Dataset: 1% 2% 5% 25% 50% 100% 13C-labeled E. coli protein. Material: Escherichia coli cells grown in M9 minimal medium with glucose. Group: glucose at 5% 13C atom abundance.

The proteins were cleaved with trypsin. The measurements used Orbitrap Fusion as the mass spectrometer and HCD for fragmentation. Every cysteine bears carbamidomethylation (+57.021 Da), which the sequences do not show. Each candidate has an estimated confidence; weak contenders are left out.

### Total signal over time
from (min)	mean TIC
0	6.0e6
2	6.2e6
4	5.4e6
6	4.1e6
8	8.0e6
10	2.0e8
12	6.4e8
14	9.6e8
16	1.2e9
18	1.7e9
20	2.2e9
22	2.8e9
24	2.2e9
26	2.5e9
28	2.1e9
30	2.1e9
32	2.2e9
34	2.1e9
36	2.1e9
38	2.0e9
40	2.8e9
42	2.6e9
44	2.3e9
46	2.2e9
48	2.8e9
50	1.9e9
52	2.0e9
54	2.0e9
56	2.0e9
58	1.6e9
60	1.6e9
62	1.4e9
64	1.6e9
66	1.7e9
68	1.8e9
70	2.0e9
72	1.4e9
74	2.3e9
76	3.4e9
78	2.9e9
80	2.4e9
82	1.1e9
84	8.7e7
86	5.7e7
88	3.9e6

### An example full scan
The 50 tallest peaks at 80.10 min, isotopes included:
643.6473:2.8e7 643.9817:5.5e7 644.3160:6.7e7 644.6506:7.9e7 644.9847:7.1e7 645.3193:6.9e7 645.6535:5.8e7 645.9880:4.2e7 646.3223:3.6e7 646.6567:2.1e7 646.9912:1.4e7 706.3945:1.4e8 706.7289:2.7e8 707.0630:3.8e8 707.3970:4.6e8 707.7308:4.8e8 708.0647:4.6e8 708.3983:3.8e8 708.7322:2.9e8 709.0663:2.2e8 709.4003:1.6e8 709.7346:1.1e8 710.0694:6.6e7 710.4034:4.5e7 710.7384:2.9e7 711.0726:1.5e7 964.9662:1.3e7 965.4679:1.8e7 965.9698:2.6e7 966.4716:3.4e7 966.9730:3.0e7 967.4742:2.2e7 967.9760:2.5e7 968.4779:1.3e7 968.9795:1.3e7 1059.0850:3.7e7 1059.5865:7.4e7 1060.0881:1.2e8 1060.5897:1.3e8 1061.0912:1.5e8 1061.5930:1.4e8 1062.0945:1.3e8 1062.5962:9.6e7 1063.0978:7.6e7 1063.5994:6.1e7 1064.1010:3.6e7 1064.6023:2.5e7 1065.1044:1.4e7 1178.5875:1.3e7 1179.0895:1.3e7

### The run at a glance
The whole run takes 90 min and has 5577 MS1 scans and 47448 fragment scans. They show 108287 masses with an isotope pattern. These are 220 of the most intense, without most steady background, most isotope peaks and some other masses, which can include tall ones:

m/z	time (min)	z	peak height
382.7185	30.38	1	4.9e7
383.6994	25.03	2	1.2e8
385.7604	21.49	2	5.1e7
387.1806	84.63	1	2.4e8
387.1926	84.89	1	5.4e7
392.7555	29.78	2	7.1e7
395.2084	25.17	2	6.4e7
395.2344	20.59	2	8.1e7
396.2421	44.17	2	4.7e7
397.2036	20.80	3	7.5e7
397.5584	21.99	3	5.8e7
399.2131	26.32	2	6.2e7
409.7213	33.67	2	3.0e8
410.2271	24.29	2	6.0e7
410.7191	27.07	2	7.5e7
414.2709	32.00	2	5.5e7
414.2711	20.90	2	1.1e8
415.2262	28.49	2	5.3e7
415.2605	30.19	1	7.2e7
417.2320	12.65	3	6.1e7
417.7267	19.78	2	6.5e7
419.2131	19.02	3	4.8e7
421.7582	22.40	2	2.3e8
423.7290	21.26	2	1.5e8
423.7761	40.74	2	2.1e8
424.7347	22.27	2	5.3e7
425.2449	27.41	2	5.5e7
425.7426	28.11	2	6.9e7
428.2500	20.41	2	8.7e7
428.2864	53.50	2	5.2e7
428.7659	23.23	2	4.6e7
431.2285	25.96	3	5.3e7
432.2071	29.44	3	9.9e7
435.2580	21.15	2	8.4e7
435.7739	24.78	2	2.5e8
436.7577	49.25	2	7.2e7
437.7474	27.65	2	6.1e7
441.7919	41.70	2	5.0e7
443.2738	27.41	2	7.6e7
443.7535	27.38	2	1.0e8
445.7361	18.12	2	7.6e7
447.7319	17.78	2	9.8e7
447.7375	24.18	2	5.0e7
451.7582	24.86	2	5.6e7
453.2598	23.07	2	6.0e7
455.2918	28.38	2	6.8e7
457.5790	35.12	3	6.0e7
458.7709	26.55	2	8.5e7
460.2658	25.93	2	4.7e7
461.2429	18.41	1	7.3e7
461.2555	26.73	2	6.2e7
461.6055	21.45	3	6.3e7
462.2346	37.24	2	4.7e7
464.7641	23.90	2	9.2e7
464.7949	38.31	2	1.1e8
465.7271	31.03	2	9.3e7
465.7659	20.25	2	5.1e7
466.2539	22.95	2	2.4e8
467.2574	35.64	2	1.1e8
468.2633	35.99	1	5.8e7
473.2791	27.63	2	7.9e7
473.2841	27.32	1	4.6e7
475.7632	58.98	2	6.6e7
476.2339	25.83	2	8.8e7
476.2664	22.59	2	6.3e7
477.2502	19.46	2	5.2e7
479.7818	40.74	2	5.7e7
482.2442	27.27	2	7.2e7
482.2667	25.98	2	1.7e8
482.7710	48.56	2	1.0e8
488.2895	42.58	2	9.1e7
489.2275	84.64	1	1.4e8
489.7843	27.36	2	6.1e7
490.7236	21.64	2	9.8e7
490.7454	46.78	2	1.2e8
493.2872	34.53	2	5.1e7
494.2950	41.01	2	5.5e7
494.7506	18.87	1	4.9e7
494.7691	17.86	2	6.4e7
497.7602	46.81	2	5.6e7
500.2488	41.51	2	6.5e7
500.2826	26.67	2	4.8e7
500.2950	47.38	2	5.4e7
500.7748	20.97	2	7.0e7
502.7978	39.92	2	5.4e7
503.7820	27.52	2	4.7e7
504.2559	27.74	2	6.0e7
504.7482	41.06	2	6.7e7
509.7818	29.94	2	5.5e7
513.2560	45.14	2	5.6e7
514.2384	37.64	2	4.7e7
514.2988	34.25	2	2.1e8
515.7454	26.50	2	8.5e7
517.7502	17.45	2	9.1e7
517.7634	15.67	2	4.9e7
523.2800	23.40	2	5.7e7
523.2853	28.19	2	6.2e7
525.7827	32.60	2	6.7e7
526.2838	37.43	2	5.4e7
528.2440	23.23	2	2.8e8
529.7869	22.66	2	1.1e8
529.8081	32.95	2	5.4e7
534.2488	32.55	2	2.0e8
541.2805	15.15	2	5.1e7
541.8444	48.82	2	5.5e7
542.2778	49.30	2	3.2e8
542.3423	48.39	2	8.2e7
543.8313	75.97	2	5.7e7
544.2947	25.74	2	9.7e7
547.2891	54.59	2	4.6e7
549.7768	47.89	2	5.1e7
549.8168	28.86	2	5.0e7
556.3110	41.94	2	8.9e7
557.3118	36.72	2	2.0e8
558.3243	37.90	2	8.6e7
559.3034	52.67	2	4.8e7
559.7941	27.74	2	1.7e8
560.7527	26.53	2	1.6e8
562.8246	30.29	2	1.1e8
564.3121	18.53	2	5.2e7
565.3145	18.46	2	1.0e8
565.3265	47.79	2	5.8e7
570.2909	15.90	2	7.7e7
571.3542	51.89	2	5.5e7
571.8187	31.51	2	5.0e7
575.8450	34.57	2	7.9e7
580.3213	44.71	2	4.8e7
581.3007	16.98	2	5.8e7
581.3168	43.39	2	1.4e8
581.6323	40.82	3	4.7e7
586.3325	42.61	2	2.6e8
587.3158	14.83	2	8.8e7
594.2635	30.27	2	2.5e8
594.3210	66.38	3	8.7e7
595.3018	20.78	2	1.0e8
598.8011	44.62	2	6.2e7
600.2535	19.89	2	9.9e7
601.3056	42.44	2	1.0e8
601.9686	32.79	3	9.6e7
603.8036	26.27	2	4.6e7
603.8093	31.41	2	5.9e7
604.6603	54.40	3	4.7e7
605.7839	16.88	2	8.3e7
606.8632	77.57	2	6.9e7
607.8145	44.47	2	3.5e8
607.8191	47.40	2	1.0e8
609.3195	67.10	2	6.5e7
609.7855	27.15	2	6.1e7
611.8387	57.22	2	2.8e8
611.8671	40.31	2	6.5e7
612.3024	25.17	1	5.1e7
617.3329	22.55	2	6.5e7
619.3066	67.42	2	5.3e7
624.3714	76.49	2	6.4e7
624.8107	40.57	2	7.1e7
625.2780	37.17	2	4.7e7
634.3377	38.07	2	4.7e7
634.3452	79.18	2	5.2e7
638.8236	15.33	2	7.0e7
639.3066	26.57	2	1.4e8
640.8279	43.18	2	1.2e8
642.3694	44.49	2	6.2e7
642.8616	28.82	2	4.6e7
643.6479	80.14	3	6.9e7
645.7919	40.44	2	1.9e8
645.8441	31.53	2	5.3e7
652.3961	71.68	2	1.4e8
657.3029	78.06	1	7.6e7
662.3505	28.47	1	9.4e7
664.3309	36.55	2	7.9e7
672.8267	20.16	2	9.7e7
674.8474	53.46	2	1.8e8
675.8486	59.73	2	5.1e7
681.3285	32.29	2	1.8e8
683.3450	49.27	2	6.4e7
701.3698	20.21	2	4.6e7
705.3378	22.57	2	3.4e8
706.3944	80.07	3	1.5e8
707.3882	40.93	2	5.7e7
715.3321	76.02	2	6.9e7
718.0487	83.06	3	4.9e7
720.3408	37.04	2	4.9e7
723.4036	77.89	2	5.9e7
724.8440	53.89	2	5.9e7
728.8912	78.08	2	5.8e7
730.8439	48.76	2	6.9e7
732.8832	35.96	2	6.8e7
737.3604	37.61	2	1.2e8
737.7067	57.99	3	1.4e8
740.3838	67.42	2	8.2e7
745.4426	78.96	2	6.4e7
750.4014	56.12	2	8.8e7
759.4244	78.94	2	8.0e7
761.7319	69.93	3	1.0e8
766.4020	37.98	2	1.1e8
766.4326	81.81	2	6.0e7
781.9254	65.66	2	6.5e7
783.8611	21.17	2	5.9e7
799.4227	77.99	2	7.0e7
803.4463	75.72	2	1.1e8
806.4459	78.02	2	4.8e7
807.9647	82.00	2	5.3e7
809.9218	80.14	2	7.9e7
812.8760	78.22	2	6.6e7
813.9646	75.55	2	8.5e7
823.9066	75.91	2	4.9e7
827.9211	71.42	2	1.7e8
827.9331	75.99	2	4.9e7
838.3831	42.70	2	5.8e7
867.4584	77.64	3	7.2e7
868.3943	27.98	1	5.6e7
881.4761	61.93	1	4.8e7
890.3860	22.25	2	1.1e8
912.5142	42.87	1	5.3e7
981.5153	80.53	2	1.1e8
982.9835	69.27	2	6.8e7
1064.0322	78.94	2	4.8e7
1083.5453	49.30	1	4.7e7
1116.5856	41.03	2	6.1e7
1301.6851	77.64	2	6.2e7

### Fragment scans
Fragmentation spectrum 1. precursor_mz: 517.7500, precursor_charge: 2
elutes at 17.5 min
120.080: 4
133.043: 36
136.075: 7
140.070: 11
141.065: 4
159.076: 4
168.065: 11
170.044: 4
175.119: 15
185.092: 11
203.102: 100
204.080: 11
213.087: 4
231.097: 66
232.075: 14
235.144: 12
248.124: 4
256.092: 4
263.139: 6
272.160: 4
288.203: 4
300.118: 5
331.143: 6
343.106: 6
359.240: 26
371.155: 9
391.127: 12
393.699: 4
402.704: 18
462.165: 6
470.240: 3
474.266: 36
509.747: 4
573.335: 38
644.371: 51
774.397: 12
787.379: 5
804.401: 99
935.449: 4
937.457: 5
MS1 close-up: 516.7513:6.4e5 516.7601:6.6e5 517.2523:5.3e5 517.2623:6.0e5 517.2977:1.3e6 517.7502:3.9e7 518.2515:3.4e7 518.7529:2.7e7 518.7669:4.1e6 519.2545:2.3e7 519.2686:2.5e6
Marked peaks: 175.119 = y1; 288.203 = y2; 359.240 = y3; 474.266 = y4; 573.335 = y5; 644.371 = y6; 804.401 = y7; 402.704 = y7(2+); 231.097 = b2; 391.127 = b3; 462.165 = b4; 787.379 = y7-17; 393.699 = y7-18(2+); 213.087 = b2-18; 203.102 = a2; 204.080 = internal CA-28; 232.075 = internal CA; 331.143 = internal CAV; 133.043 = Imm-C(cam)
Putative IDs:
* TECAVDAIR [high, 99%]
Source protein: KHG/KDPG aldolase (eda, P0A957)

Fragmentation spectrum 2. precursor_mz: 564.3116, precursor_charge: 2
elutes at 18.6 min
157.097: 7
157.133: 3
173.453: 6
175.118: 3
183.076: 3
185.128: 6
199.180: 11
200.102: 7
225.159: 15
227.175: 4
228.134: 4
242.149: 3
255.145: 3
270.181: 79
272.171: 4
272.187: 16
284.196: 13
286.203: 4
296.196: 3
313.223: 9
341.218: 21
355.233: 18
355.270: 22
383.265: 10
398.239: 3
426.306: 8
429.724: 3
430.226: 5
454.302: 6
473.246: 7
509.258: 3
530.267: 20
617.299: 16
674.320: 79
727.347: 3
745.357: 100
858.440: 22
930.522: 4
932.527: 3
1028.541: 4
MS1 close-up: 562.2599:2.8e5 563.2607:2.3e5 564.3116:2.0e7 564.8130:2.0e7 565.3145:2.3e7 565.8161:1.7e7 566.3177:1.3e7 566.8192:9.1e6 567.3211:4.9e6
Marked peaks: 175.118 = y1; 272.171 = y2; 473.246 = y5; 530.267 = y6; 617.299 = y7; 674.320 = y8; 745.357 = y9; 858.440 = y10; 429.724 = y10(2+); 1028.541 = y12; 157.097 = b2; 270.181 = b3; 383.265 = b4; 454.302 = b5; 255.145 = y2-17; 727.347 = y9-18; 355.270 = a4; 426.306 = a5; 157.133 = internal IA-28; 185.128 = internal IA; 199.180 = internal LI-28; 227.175 = internal LI; 242.149 = internal IAG; 284.196 = internal GLI; 355.233 = internal GLIA
Putative IDs:
* VGLIAGSGGGSPR [high, 99%]
Source protein: 3-oxoacyl-[acyl-carrier-protein] synthase 1 (fabB, P0A953)

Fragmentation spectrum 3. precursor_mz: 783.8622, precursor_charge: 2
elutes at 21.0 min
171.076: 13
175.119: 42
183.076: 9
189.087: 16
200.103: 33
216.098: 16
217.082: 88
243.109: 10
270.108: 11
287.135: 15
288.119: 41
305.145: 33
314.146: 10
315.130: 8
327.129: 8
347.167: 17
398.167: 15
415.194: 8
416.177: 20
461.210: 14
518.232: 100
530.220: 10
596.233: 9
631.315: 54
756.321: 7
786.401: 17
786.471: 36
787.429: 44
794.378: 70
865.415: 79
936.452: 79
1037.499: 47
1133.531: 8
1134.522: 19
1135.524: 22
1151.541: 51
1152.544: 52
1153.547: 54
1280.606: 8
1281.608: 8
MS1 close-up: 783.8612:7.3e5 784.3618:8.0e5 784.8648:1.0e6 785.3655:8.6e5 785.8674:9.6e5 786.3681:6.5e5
Marked peaks: 175.119 = y1; 347.167 = y3; 461.210 = y4; 518.232 = y5; 631.315 = y6; 794.378 = y7; 865.415 = y8; 936.452 = y9; 1037.499 = y10; 1151.541 = y11; 217.082 = b2; 288.119 = b3; 416.177 = b4; 530.220 = b5; 1133.531 = y11-18; 1134.522 = y11-17; 270.108 = b3-18; 398.167 = b4-18; 756.321 = b8-17; 189.087 = a2; 200.103 = internal AQ; 216.098 = internal NT; 243.109 = internal QN; 287.135 = internal NTA; 314.146 = internal AQN; 315.130 = internal DAQ; 415.194 = internal AQNT; 1135.524 = y11-17 M+1; 1152.544 = y11 M+1; 1153.547 = y11 M+2
Putative IDs:
* TDAQNTAAYIGNGDR [high, 99%]
Source protein: Outer membrane porin C (ompC, P06996)

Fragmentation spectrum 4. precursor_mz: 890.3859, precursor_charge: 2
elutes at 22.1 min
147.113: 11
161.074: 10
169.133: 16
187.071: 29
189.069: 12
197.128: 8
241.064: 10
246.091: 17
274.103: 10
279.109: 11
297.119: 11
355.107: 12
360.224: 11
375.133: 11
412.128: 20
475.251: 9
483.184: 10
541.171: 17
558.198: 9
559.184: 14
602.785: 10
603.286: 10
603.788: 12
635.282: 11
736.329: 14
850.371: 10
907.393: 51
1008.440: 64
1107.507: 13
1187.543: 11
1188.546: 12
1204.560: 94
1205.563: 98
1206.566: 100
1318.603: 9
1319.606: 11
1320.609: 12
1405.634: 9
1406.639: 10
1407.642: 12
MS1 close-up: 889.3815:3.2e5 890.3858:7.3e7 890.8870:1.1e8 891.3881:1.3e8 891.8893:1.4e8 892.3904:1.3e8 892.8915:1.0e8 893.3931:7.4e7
Marked peaks: 147.113 = y1; 360.224 = y3; 475.251 = y4; 635.282 = y5; 736.329 = y6; 850.371 = y7; 907.393 = y8; 1008.440 = y9; 1107.507 = y10; 1204.560 = y11; 602.785 = y11(2+); 1318.603 = y12; 1405.634 = y13; 189.069 = b2; 246.091 = b3; 375.133 = b4; 1187.543 = y11-17; 558.198 = b6-18; 559.184 = b6-17; 161.074 = a2; 169.133 = internal PV-28; 187.071 = internal GE; 197.128 = internal PV; 274.103 = internal GES; 603.286 = y11(2+) M+1; 603.788 = y11(2+) M+2; 1188.546 = y11-17 M+1; 1205.563 = y11 M+1; 1206.566 = y11 M+2; 1319.606 = y12 M+1; 1320.609 = y12 M+2; 1406.639 = y13 M+1; 1407.642 = y13 M+2
Putative IDs:
* GMGESNPVTGNTCDNVK [high, 99%]
Source protein: Outer membrane protein A (ompA, P0A911)

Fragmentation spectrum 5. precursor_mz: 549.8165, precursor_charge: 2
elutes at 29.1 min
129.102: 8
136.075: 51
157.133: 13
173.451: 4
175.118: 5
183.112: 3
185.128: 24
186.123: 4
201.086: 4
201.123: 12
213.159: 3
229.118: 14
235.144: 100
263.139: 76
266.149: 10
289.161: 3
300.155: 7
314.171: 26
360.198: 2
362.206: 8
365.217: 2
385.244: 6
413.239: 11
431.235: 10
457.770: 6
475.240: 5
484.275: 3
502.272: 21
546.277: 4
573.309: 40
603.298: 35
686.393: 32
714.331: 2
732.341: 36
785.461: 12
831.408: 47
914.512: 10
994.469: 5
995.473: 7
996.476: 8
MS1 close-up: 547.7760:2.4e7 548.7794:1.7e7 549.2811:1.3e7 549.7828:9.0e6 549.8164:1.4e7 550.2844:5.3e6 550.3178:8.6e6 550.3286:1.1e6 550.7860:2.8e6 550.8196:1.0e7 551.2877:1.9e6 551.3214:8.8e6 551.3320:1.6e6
Marked peaks: 175.118 = y1; 360.198 = y3; 431.235 = y4; 502.272 = y5; 573.309 = y6; 686.393 = y7; 785.461 = y8; 914.512 = y9; 185.128 = b2; 314.171 = b3; 413.239 = b4; 157.133 = a2; 385.244 = a4; 300.155 = internal AEV
Putative IDs:
* LAEVLAAANAR [high, 99%]
Source protein: Large ribosomal subunit protein bL9 (rplI, P0A7R3)

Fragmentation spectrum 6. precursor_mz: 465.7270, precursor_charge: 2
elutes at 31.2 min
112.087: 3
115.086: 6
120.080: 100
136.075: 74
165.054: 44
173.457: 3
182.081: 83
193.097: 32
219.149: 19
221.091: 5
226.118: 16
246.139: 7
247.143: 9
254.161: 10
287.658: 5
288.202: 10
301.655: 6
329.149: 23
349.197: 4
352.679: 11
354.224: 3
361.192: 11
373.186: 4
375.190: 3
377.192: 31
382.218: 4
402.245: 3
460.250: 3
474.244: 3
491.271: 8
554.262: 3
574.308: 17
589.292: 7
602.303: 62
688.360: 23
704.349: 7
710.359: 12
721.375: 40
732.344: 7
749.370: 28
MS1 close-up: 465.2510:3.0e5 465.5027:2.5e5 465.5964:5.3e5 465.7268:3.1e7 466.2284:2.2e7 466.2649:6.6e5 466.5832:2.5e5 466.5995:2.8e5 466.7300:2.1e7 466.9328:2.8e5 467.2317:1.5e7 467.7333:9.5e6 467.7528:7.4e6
Marked peaks: 182.081 = y1; 329.149 = y2; 554.262 = y4; 710.359 = y5; 221.091 = b2; 377.192 = b3; 474.244 = b4; 602.303 = b5; 301.655 = b5(2+); 749.370 = b6; 375.190 = b6(2+); 732.344 = b6-17; 193.097 = a2; 349.197 = a3; 574.308 = a5; 721.375 = a6; 226.118 = internal PQ; 254.161 = internal RP; 373.186 = internal PQF; 382.218 = internal RPQ; 112.087 = Imm-R-17; 120.080 = Imm-F; 136.075 = Imm-Y
Putative IDs:
* GYRPQFY [fairly high, 95%]
Source protein: Elongation factor Tu (tufA, P0A6N3)

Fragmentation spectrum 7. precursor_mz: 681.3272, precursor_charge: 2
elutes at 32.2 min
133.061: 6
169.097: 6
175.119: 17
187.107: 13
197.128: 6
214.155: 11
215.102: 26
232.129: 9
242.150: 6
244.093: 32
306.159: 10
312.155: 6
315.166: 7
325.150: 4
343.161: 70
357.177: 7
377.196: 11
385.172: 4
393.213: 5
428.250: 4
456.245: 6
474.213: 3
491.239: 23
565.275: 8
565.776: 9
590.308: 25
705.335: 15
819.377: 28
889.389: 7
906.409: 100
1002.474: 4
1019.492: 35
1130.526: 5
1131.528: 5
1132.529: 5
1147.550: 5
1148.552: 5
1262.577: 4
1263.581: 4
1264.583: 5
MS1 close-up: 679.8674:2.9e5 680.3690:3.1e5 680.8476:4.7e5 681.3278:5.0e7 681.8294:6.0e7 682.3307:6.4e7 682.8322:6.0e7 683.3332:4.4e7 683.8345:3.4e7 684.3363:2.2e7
Marked peaks: 175.119 = y1; 306.159 = y2; 377.196 = y3; 491.239 = y4; 590.308 = y5; 705.335 = y6; 819.377 = y7; 906.409 = y8; 1019.492 = y9; 1147.550 = y10; 1262.577 = y11; 215.102 = b2; 343.161 = b3; 456.245 = b4; 474.213 = y4-17; 889.389 = y8-17; 1002.474 = y9-17; 1130.526 = y10-17; 565.275 = y10-18(2+); 325.150 = b3-18; 187.107 = a2; 315.166 = a3; 428.250 = a4; 214.155 = internal QL-28; 242.150 = internal QL; 244.093 = internal DQ; 357.177 = internal DQL; 565.776 = y10-18(2+) M+1; 1131.528 = y10-17 M+1; 1132.529 = y10-17 M+2; 1148.552 = y10 M+1; 1263.581 = y11 M+1; 1264.583 = y11 M+2
Putative IDs:
* VDQLSNDVNAMR [high, 99%]
Source protein: Major outer membrane lipoprotein Lpp (lpp, P69778)

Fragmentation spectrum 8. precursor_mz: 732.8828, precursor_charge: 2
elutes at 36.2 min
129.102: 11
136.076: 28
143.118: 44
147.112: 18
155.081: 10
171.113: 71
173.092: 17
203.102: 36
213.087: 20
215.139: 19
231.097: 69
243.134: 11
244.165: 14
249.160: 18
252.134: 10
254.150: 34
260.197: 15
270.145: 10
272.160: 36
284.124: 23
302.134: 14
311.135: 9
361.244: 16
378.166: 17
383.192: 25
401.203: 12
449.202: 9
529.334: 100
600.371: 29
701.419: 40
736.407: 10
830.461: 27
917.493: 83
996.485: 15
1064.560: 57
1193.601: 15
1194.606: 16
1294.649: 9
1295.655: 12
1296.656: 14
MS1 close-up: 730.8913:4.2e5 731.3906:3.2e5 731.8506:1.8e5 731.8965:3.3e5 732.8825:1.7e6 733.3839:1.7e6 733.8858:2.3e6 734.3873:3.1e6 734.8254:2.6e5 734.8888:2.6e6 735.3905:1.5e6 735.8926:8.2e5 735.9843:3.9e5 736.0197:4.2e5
Marked peaks: 147.112 = y1; 260.197 = y2; 361.244 = y3; 529.334 = y5; 600.371 = y6; 701.419 = y7; 830.461 = y8; 917.493 = y9; 1064.560 = y10; 1193.601 = y11; 1294.649 = y12; 171.113 = b2; 272.160 = b3; 401.203 = b4; 129.102 = y1-18; 254.150 = b3-18; 383.192 = b4-18; 143.118 = a2; 244.165 = a3; 155.081 = internal AT-18; 173.092 = internal AT; 203.102 = internal TE-28; 213.087 = internal TE-18; 215.139 = internal TL; 231.097 = internal TE; 252.134 = internal TAP-18; 270.145 = internal TAP; 284.124 = internal ATE-18; 302.134 = internal ATE; 378.166 = internal TEF; 449.202 = internal ATEF; 1194.606 = y11 M+1; 1295.655 = y12 M+1; 1296.656 = y12 M+2
Putative IDs:
* VATEFSETAPATLK [high, 99%]
Source protein: Phosphoglycerate kinase (pgk, P0A799)

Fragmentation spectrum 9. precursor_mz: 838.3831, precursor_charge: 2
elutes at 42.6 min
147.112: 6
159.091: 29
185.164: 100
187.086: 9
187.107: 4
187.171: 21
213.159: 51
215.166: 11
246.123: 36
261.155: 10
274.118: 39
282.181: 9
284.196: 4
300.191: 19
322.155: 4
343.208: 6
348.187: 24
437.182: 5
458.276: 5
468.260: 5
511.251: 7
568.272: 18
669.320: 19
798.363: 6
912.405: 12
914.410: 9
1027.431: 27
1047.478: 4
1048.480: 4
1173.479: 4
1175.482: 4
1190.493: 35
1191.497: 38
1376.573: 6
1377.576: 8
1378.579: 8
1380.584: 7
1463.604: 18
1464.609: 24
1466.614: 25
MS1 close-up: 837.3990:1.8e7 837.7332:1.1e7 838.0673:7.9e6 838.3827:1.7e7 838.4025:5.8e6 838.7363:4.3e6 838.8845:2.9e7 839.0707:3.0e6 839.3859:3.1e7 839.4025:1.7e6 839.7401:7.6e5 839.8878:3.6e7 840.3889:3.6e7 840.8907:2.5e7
Marked peaks: 147.112 = y1; 261.155 = y2; 348.187 = y3; 511.251 = y4; 568.272 = y5; 669.320 = y6; 798.363 = y7; 912.405 = y8; 1027.431 = y9; 1190.493 = y10; 1376.573 = y11; 1463.604 = y12; 213.159 = b2; 300.191 = b3; 282.181 = b3-18; 468.260 = b4-18; 185.164 = a2; 187.107 = internal VS; 246.123 = internal SW-28; 274.118 = internal SW; 437.182 = internal SWY; 159.091 = Imm-W; 1191.497 = y10 M+1; 1377.576 = y11 M+1; 1378.579 = y11 M+2; 1464.609 = y12 M+1
Putative IDs:
* LVSWYDNETGYSNK [high, 99%]
Source protein: Glyceraldehyde-3-phosphate dehydrogenase A (gapA, P0A9B4)

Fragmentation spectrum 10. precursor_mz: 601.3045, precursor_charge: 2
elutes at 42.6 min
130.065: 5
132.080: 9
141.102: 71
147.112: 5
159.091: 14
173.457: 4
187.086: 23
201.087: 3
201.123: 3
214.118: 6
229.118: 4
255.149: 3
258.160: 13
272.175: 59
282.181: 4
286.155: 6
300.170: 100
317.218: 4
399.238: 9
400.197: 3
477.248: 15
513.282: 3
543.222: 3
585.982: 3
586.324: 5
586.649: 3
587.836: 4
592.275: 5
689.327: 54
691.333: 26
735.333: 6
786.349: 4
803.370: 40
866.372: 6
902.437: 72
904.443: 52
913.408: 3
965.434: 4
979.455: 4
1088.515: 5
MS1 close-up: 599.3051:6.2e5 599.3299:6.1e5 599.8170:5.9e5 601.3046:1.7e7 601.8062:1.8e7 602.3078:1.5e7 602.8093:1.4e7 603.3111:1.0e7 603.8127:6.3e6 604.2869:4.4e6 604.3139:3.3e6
Marked peaks: 147.112 = y1; 317.218 = y3; 477.248 = y4; 592.275 = y5; 689.327 = y6; 803.370 = y7; 902.437 = y8; 1088.515 = y9; 300.170 = b2; 399.238 = b3; 513.282 = b4; 786.349 = y7-17; 272.175 = a2; 214.118 = internal VN; 258.160 = internal WV-28; 286.155 = internal WV; 400.197 = internal WVN; 543.222 = internal PDCGL; 159.091 = Imm-W
Putative IDs:
* LWVNPDCGLK [high, 99%]
Source protein: 5-methyltetrahydropteroyltriglutamate--homocysteine methyltransferase (metE, P25665)

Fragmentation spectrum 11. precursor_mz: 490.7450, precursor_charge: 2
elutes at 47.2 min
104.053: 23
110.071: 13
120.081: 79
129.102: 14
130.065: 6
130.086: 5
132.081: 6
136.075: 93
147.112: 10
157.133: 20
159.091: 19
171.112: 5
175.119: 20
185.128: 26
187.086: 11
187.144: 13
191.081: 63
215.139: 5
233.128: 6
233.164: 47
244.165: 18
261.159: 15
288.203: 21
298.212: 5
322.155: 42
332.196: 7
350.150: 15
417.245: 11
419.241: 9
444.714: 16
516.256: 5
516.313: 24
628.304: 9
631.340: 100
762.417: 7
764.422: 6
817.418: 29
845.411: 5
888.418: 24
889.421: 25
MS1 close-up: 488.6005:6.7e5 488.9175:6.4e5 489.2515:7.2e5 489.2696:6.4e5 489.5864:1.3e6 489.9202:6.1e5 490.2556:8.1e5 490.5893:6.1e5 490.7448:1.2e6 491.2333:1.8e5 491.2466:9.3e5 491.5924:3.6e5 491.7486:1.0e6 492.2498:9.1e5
Marked peaks: 175.119 = y1; 288.203 = y2; 417.245 = y3; 516.313 = y4; 631.340 = y5; 817.418 = y6; 350.150 = b2; 322.155 = a2; 136.075 = Imm-Y; 159.091 = Imm-W
Putative IDs:
* YWDVELR [high, 99%]
Source protein: Glutamate decarboxylase beta (gadB, P69911) (or a close relative)

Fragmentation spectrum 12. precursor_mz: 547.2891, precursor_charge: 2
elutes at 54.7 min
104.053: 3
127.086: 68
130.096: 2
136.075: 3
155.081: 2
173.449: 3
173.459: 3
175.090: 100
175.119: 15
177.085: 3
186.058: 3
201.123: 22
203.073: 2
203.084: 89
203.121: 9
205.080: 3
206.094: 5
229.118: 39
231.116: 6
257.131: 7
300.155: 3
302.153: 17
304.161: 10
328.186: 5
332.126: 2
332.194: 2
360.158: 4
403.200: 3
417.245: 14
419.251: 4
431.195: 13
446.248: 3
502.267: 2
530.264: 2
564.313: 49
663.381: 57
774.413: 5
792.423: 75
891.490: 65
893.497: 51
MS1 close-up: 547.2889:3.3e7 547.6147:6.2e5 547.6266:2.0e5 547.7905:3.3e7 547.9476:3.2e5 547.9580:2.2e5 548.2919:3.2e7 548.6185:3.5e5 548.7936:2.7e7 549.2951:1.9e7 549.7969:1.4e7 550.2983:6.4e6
Marked peaks: 175.119 = y1; 304.161 = y2; 417.245 = y3; 564.313 = y4; 663.381 = y5; 332.194 = y5(2+); 792.423 = y6; 891.490 = y7; 446.248 = y7(2+); 203.084 = b2; 302.153 = b3; 431.195 = b4; 530.264 = b5; 774.413 = y6-18; 175.090 = a2; 403.200 = a4; 502.267 = a5; 201.123 = internal VE-28; 203.121 = internal MV-28; 229.118 = internal VE; 231.116 = internal MV; 328.186 = internal VEV; 360.158 = internal MVE; 104.053 = Imm-M
Putative IDs:
* AMVEVFLER [high, 99%]
Source protein: Serine hydroxymethyltransferase (glyA, Q8XA55)

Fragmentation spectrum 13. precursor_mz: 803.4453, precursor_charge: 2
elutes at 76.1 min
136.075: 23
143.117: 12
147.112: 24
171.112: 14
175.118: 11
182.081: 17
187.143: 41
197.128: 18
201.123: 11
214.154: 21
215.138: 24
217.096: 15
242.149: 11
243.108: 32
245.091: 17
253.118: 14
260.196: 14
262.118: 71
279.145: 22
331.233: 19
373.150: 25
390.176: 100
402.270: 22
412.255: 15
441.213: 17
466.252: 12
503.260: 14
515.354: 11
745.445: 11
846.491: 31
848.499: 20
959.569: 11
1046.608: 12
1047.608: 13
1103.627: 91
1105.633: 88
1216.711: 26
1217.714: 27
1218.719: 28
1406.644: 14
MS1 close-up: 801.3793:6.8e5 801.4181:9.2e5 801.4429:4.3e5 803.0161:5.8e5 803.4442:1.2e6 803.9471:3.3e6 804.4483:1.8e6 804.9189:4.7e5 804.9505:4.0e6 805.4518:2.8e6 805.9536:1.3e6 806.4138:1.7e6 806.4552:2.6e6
Marked peaks: 147.112 = y1; 260.196 = y2; 331.233 = y3; 402.270 = y4; 515.354 = y5; 745.445 = y7; 846.491 = y8; 959.569 = y9; 1046.608 = y10; 1103.627 = y11; 1216.711 = y12; 262.118 = b2; 390.176 = b3; 503.260 = b4; 245.091 = b2-17; 373.150 = b3-17; 143.117 = internal IG-28; 171.112 = internal IG; 187.143 = internal LT-28; 197.128 = internal LT-18; 201.123 = internal SL; 214.154 = internal QI-28; 215.138 = internal LT; 242.149 = internal QI; 243.108 = internal NQ; 1047.608 = y10 M+1; 1217.714 = y12 M+1; 1218.719 = y12 M+2
Putative IDs:
* FNQIGSLTETLAAIK [high, 99%]
Source protein: Enolase (eno, P0A6Q1)

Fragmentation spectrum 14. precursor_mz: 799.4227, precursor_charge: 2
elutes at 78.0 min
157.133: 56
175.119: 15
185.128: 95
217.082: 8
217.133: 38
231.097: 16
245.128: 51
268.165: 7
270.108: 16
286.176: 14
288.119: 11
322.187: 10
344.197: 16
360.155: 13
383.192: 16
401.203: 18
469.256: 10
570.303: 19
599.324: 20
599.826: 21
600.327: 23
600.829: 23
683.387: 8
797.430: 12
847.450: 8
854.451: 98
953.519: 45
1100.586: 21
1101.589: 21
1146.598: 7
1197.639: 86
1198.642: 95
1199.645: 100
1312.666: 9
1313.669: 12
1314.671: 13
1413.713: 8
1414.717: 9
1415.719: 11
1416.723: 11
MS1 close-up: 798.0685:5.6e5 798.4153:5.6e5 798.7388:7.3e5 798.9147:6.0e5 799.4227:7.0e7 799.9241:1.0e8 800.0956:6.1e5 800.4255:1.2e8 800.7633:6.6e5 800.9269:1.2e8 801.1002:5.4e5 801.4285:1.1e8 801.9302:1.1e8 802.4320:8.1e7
Marked peaks: 175.119 = y1; 322.187 = y2; 469.256 = y3; 570.303 = y4; 683.387 = y5; 797.430 = y6; 854.451 = y7; 953.519 = y8; 1100.586 = y9; 1197.639 = y10; 599.324 = y10(2+); 1312.666 = y11; 1413.713 = y12; 185.128 = b2; 286.176 = b3; 401.203 = b4; 268.165 = b3-18; 383.192 = b4-18; 157.133 = a2; 217.082 = internal TD; 217.133 = internal PF-28; 245.128 = internal PF; 270.108 = internal ATD-18; 288.119 = internal ATD; 344.197 = internal PFV; 360.155 = internal DPF; 599.826 = y10(2+) M+1; 600.327 = y10(2+) M+2; 600.829 = y10(2+) M+3; 1101.589 = y9 M+1; 1198.642 = y10 M+1; 1199.645 = y10 M+2; 1313.669 = y11 M+1; 1314.671 = y11 M+2; 1414.717 = y12 M+1; 1415.719 = y12 M+2; 1416.723 = y12 M+3
Putative IDs:
* IATDPFVGNLTFFR [high, 99%]
Source protein: Elongation factor G (fusA, P0A6N0)

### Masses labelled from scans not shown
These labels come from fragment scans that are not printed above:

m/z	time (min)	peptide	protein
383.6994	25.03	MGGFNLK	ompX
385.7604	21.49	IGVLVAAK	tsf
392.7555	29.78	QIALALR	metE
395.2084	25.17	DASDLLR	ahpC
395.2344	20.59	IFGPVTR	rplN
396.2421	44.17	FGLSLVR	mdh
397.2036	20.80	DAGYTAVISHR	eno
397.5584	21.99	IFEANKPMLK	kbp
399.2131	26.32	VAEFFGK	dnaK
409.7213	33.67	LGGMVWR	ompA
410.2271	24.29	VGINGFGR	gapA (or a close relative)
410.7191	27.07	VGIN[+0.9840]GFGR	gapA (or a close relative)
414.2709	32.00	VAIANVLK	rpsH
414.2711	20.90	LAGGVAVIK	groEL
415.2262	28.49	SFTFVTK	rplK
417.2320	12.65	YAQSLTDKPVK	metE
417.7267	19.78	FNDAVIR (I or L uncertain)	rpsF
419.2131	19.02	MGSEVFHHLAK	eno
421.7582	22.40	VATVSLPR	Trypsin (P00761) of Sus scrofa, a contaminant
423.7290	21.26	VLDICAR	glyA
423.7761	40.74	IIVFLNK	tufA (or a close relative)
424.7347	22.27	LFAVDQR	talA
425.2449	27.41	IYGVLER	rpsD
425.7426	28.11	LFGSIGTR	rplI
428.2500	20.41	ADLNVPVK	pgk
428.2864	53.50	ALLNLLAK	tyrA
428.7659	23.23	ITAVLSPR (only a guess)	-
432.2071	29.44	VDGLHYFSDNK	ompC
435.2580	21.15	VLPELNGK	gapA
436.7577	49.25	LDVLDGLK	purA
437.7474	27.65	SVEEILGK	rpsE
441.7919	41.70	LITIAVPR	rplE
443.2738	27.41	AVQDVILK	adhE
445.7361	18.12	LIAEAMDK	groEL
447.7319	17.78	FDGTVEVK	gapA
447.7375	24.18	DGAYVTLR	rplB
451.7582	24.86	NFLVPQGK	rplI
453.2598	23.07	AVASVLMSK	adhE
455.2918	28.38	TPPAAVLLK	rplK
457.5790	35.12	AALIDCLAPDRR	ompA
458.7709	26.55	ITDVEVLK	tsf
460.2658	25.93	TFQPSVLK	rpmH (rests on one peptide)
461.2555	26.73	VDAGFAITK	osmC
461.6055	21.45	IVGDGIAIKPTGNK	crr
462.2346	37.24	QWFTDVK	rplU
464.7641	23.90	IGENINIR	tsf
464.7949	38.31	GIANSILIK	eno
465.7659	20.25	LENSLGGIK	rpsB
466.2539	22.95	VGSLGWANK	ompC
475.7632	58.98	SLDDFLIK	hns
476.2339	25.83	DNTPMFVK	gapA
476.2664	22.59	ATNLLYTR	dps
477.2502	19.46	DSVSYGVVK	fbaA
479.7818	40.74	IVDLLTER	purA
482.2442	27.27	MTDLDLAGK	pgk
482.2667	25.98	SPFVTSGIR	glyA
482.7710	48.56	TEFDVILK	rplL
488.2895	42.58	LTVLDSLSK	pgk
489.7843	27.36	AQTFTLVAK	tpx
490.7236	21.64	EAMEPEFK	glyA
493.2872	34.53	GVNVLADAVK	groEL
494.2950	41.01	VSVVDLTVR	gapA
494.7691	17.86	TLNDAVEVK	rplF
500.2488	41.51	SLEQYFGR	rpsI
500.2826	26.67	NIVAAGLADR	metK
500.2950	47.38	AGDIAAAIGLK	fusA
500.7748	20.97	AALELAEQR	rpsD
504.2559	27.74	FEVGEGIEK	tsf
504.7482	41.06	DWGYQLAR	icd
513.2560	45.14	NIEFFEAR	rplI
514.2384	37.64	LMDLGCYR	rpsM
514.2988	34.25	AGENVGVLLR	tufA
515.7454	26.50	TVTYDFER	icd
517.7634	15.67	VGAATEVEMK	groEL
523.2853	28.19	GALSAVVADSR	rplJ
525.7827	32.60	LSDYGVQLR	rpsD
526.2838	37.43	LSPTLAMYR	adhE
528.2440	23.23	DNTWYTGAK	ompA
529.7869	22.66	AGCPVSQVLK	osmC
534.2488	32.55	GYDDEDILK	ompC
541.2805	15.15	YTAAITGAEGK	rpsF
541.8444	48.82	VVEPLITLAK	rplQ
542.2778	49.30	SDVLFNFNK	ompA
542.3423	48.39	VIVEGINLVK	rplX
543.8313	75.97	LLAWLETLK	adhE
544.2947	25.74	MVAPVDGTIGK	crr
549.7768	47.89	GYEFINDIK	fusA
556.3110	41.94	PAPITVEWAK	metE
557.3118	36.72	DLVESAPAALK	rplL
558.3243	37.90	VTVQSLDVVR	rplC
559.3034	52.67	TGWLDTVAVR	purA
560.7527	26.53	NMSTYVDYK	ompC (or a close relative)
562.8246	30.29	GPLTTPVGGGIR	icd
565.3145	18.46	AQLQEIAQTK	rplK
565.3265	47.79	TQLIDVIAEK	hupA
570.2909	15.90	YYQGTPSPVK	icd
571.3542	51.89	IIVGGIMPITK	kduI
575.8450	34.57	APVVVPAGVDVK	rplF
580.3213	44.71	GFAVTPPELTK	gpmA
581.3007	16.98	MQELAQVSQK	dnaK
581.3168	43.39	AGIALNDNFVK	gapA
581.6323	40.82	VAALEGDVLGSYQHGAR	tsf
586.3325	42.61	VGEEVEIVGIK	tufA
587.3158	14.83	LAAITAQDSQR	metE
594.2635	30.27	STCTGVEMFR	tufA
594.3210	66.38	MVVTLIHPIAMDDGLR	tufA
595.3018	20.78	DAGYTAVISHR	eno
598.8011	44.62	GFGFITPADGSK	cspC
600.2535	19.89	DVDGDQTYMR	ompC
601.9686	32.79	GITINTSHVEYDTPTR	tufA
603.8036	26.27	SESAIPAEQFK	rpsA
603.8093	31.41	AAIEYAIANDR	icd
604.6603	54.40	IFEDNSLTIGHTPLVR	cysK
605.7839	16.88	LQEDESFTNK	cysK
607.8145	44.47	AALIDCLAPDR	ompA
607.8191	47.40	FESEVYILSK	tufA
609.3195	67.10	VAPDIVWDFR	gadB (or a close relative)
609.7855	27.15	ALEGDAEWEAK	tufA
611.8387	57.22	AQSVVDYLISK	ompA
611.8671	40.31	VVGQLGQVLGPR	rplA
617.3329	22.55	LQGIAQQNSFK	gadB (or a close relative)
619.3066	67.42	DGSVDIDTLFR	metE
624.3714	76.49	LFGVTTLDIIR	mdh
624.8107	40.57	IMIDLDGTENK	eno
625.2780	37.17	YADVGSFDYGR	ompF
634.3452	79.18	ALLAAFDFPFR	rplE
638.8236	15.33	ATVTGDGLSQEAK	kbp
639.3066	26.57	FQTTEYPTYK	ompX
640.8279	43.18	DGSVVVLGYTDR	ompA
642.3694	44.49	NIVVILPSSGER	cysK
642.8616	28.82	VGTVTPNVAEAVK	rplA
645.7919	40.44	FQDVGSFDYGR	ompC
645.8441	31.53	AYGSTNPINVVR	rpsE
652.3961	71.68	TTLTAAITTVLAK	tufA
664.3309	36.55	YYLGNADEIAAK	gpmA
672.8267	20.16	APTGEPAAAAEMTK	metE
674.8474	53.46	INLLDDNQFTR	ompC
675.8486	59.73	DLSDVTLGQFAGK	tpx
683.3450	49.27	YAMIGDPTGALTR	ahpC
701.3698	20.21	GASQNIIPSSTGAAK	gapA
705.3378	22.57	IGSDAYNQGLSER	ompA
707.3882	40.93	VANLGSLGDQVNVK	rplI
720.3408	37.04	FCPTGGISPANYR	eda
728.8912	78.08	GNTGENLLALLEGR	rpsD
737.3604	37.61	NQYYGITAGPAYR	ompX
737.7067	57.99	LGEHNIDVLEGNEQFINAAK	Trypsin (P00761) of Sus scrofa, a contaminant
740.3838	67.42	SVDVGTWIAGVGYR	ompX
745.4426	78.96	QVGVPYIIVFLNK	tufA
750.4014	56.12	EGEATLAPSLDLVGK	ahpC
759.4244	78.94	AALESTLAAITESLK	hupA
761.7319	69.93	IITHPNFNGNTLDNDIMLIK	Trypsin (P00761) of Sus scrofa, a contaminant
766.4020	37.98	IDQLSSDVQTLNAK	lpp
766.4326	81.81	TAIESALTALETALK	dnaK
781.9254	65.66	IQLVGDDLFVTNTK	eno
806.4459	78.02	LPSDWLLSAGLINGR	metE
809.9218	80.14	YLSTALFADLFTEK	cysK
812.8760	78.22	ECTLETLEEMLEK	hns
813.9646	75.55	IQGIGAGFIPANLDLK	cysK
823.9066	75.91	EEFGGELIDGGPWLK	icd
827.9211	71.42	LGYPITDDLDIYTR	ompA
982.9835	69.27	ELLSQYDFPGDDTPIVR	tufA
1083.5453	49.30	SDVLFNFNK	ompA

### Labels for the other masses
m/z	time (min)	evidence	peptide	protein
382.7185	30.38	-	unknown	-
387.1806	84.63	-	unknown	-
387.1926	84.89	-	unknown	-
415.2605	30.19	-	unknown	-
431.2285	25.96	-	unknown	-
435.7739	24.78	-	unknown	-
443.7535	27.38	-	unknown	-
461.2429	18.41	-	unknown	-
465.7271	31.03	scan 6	GYRPQFY	tufA
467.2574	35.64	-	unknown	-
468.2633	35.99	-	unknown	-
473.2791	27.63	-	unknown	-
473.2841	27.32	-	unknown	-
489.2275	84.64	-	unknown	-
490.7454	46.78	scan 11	YWDVELR	gadB (or a close relative)
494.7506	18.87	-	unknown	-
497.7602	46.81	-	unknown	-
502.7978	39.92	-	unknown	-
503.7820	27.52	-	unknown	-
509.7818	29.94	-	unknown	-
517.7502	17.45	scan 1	TECAVDAIR	eda
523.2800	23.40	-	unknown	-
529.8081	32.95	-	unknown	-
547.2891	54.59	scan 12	AMVEVFLER	glyA
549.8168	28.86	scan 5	LAEVLAAANAR	rplI
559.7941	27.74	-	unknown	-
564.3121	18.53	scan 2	VGLIAGSGGGSPR	fabB
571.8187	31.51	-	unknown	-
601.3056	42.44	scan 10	LWVNPDCGLK	metE
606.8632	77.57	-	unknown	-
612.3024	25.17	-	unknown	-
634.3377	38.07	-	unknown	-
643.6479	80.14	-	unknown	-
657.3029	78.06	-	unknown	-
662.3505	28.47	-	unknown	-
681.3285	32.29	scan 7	VDQLSNDVNAMR	lpp
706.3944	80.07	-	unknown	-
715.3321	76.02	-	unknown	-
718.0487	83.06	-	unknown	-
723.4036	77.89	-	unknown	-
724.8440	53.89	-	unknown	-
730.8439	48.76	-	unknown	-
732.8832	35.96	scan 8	VATEFSETAPATLK	pgk
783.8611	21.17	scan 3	TDAQNTAAYIGNGDR	ompC
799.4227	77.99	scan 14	IATDPFVGNLTFFR	fusA
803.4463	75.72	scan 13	FNQIGSLTETLAAIK	eno
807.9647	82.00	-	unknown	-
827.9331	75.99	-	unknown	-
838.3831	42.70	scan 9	LVSWYDNETGYSNK	gapA
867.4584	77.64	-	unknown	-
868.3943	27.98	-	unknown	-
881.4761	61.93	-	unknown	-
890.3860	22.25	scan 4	GMGESNPVTGNTCDNVK	ompA
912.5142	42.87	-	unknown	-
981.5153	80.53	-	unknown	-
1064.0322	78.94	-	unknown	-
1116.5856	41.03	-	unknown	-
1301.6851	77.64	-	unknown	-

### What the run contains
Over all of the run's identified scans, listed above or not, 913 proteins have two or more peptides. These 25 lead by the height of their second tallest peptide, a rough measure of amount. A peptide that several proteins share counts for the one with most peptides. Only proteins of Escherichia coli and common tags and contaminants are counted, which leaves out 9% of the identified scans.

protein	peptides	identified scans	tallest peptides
Outer membrane protein A (ompA, P0A911)	29	107	3.5e8 3.4e8 3.2e8
Elongation factor Tu (tufA, P0A6N3)	36	142	2.6e8 2.5e8 2.5e8
Outer membrane porin C (ompC, P06996)	27	72	2.4e8 2.0e8 1.9e8
Serine hydroxymethyltransferase (glyA, Q8XA55)	18	48	1.7e8 1.5e8 9.8e7
Trypsin (P00761, Sus scrofa), a common contaminant	17	47	2.3e8 1.4e8 1.0e8
Outer membrane protein X (ompX, P0A919)	10	33	1.4e8 1.2e8 1.2e8
Enolase (eno, P0A6Q1)	19	69	1.1e8 1.1e8 1.0e8
Glyceraldehyde-3-phosphate dehydrogenase A (gapA, P0A9B4)	23	47	1.4e8 1.1e8 9.8e7
Major outer membrane lipoprotein Lpp (lpp, P69778)	4	17	1.8e8 1.1e8 3.7e6
Large ribosomal subunit protein bL12 (rplL, P0A7K4)	8	46	2.0e8 1.0e8 2.7e7
5-methyltetrahydropteroyltriglutamate--homocysteine methyltransferase (metE, P25665)	39	89	1.0e8 9.7e7 8.9e7
Phosphoglycerate kinase (pgk, P0A799)	22	40	9.1e7 8.7e7 7.2e7
Isocitrate dehydrogenase [NADP] (icd, P08200)	28	67	1.1e8 8.5e7 7.7e7
Elongation factor Ts (tsf, P0A6P3)	18	30	9.2e7 8.5e7 6.0e7
Cysteine synthase A (cysK, P0ABK6)	17	44	8.5e7 8.3e7 7.9e7
Chaperonin GroEL (groEL, P0A6F7)	20	50	1.1e8 7.6e7 5.1e7
Large ribosomal subunit protein uL11 (rplK, P0A7J9)	6	15	1.0e8 6.8e7 5.3e7
Small ribosomal subunit protein uS4 (rpsD, P0A7W0)	14	17	7.0e7 6.7e7 5.8e7
DNA-binding protein H-NS (hns, P0ACG0)	8	25	6.6e7 6.6e7 4.5e7
Glutamate decarboxylase beta (gadB, P69911) (or a close relative)	36	55	1.2e8 6.5e7 6.5e7
Alkyl hydroperoxide reductase C (ahpC, P0AE10)	11	21	8.8e7 6.4e7 6.4e7
Large ribosomal subunit protein uL6 (rplF, P0AG57)	9	17	7.9e7 6.4e7 4.1e7
PTS system glucose-specific EIIA component (crr, P69783)	8	14	9.7e7 6.3e7 3.0e7
Peroxiredoxin OsmC (osmC, P0C0L2)	6	20	1.1e8 6.2e7 1.8e7
Bifunctional aldehyde-alcohol dehydrogenase AdhE (adhE, P0A9Q8)	52	101	7.6e7 6.0e7 5.7e7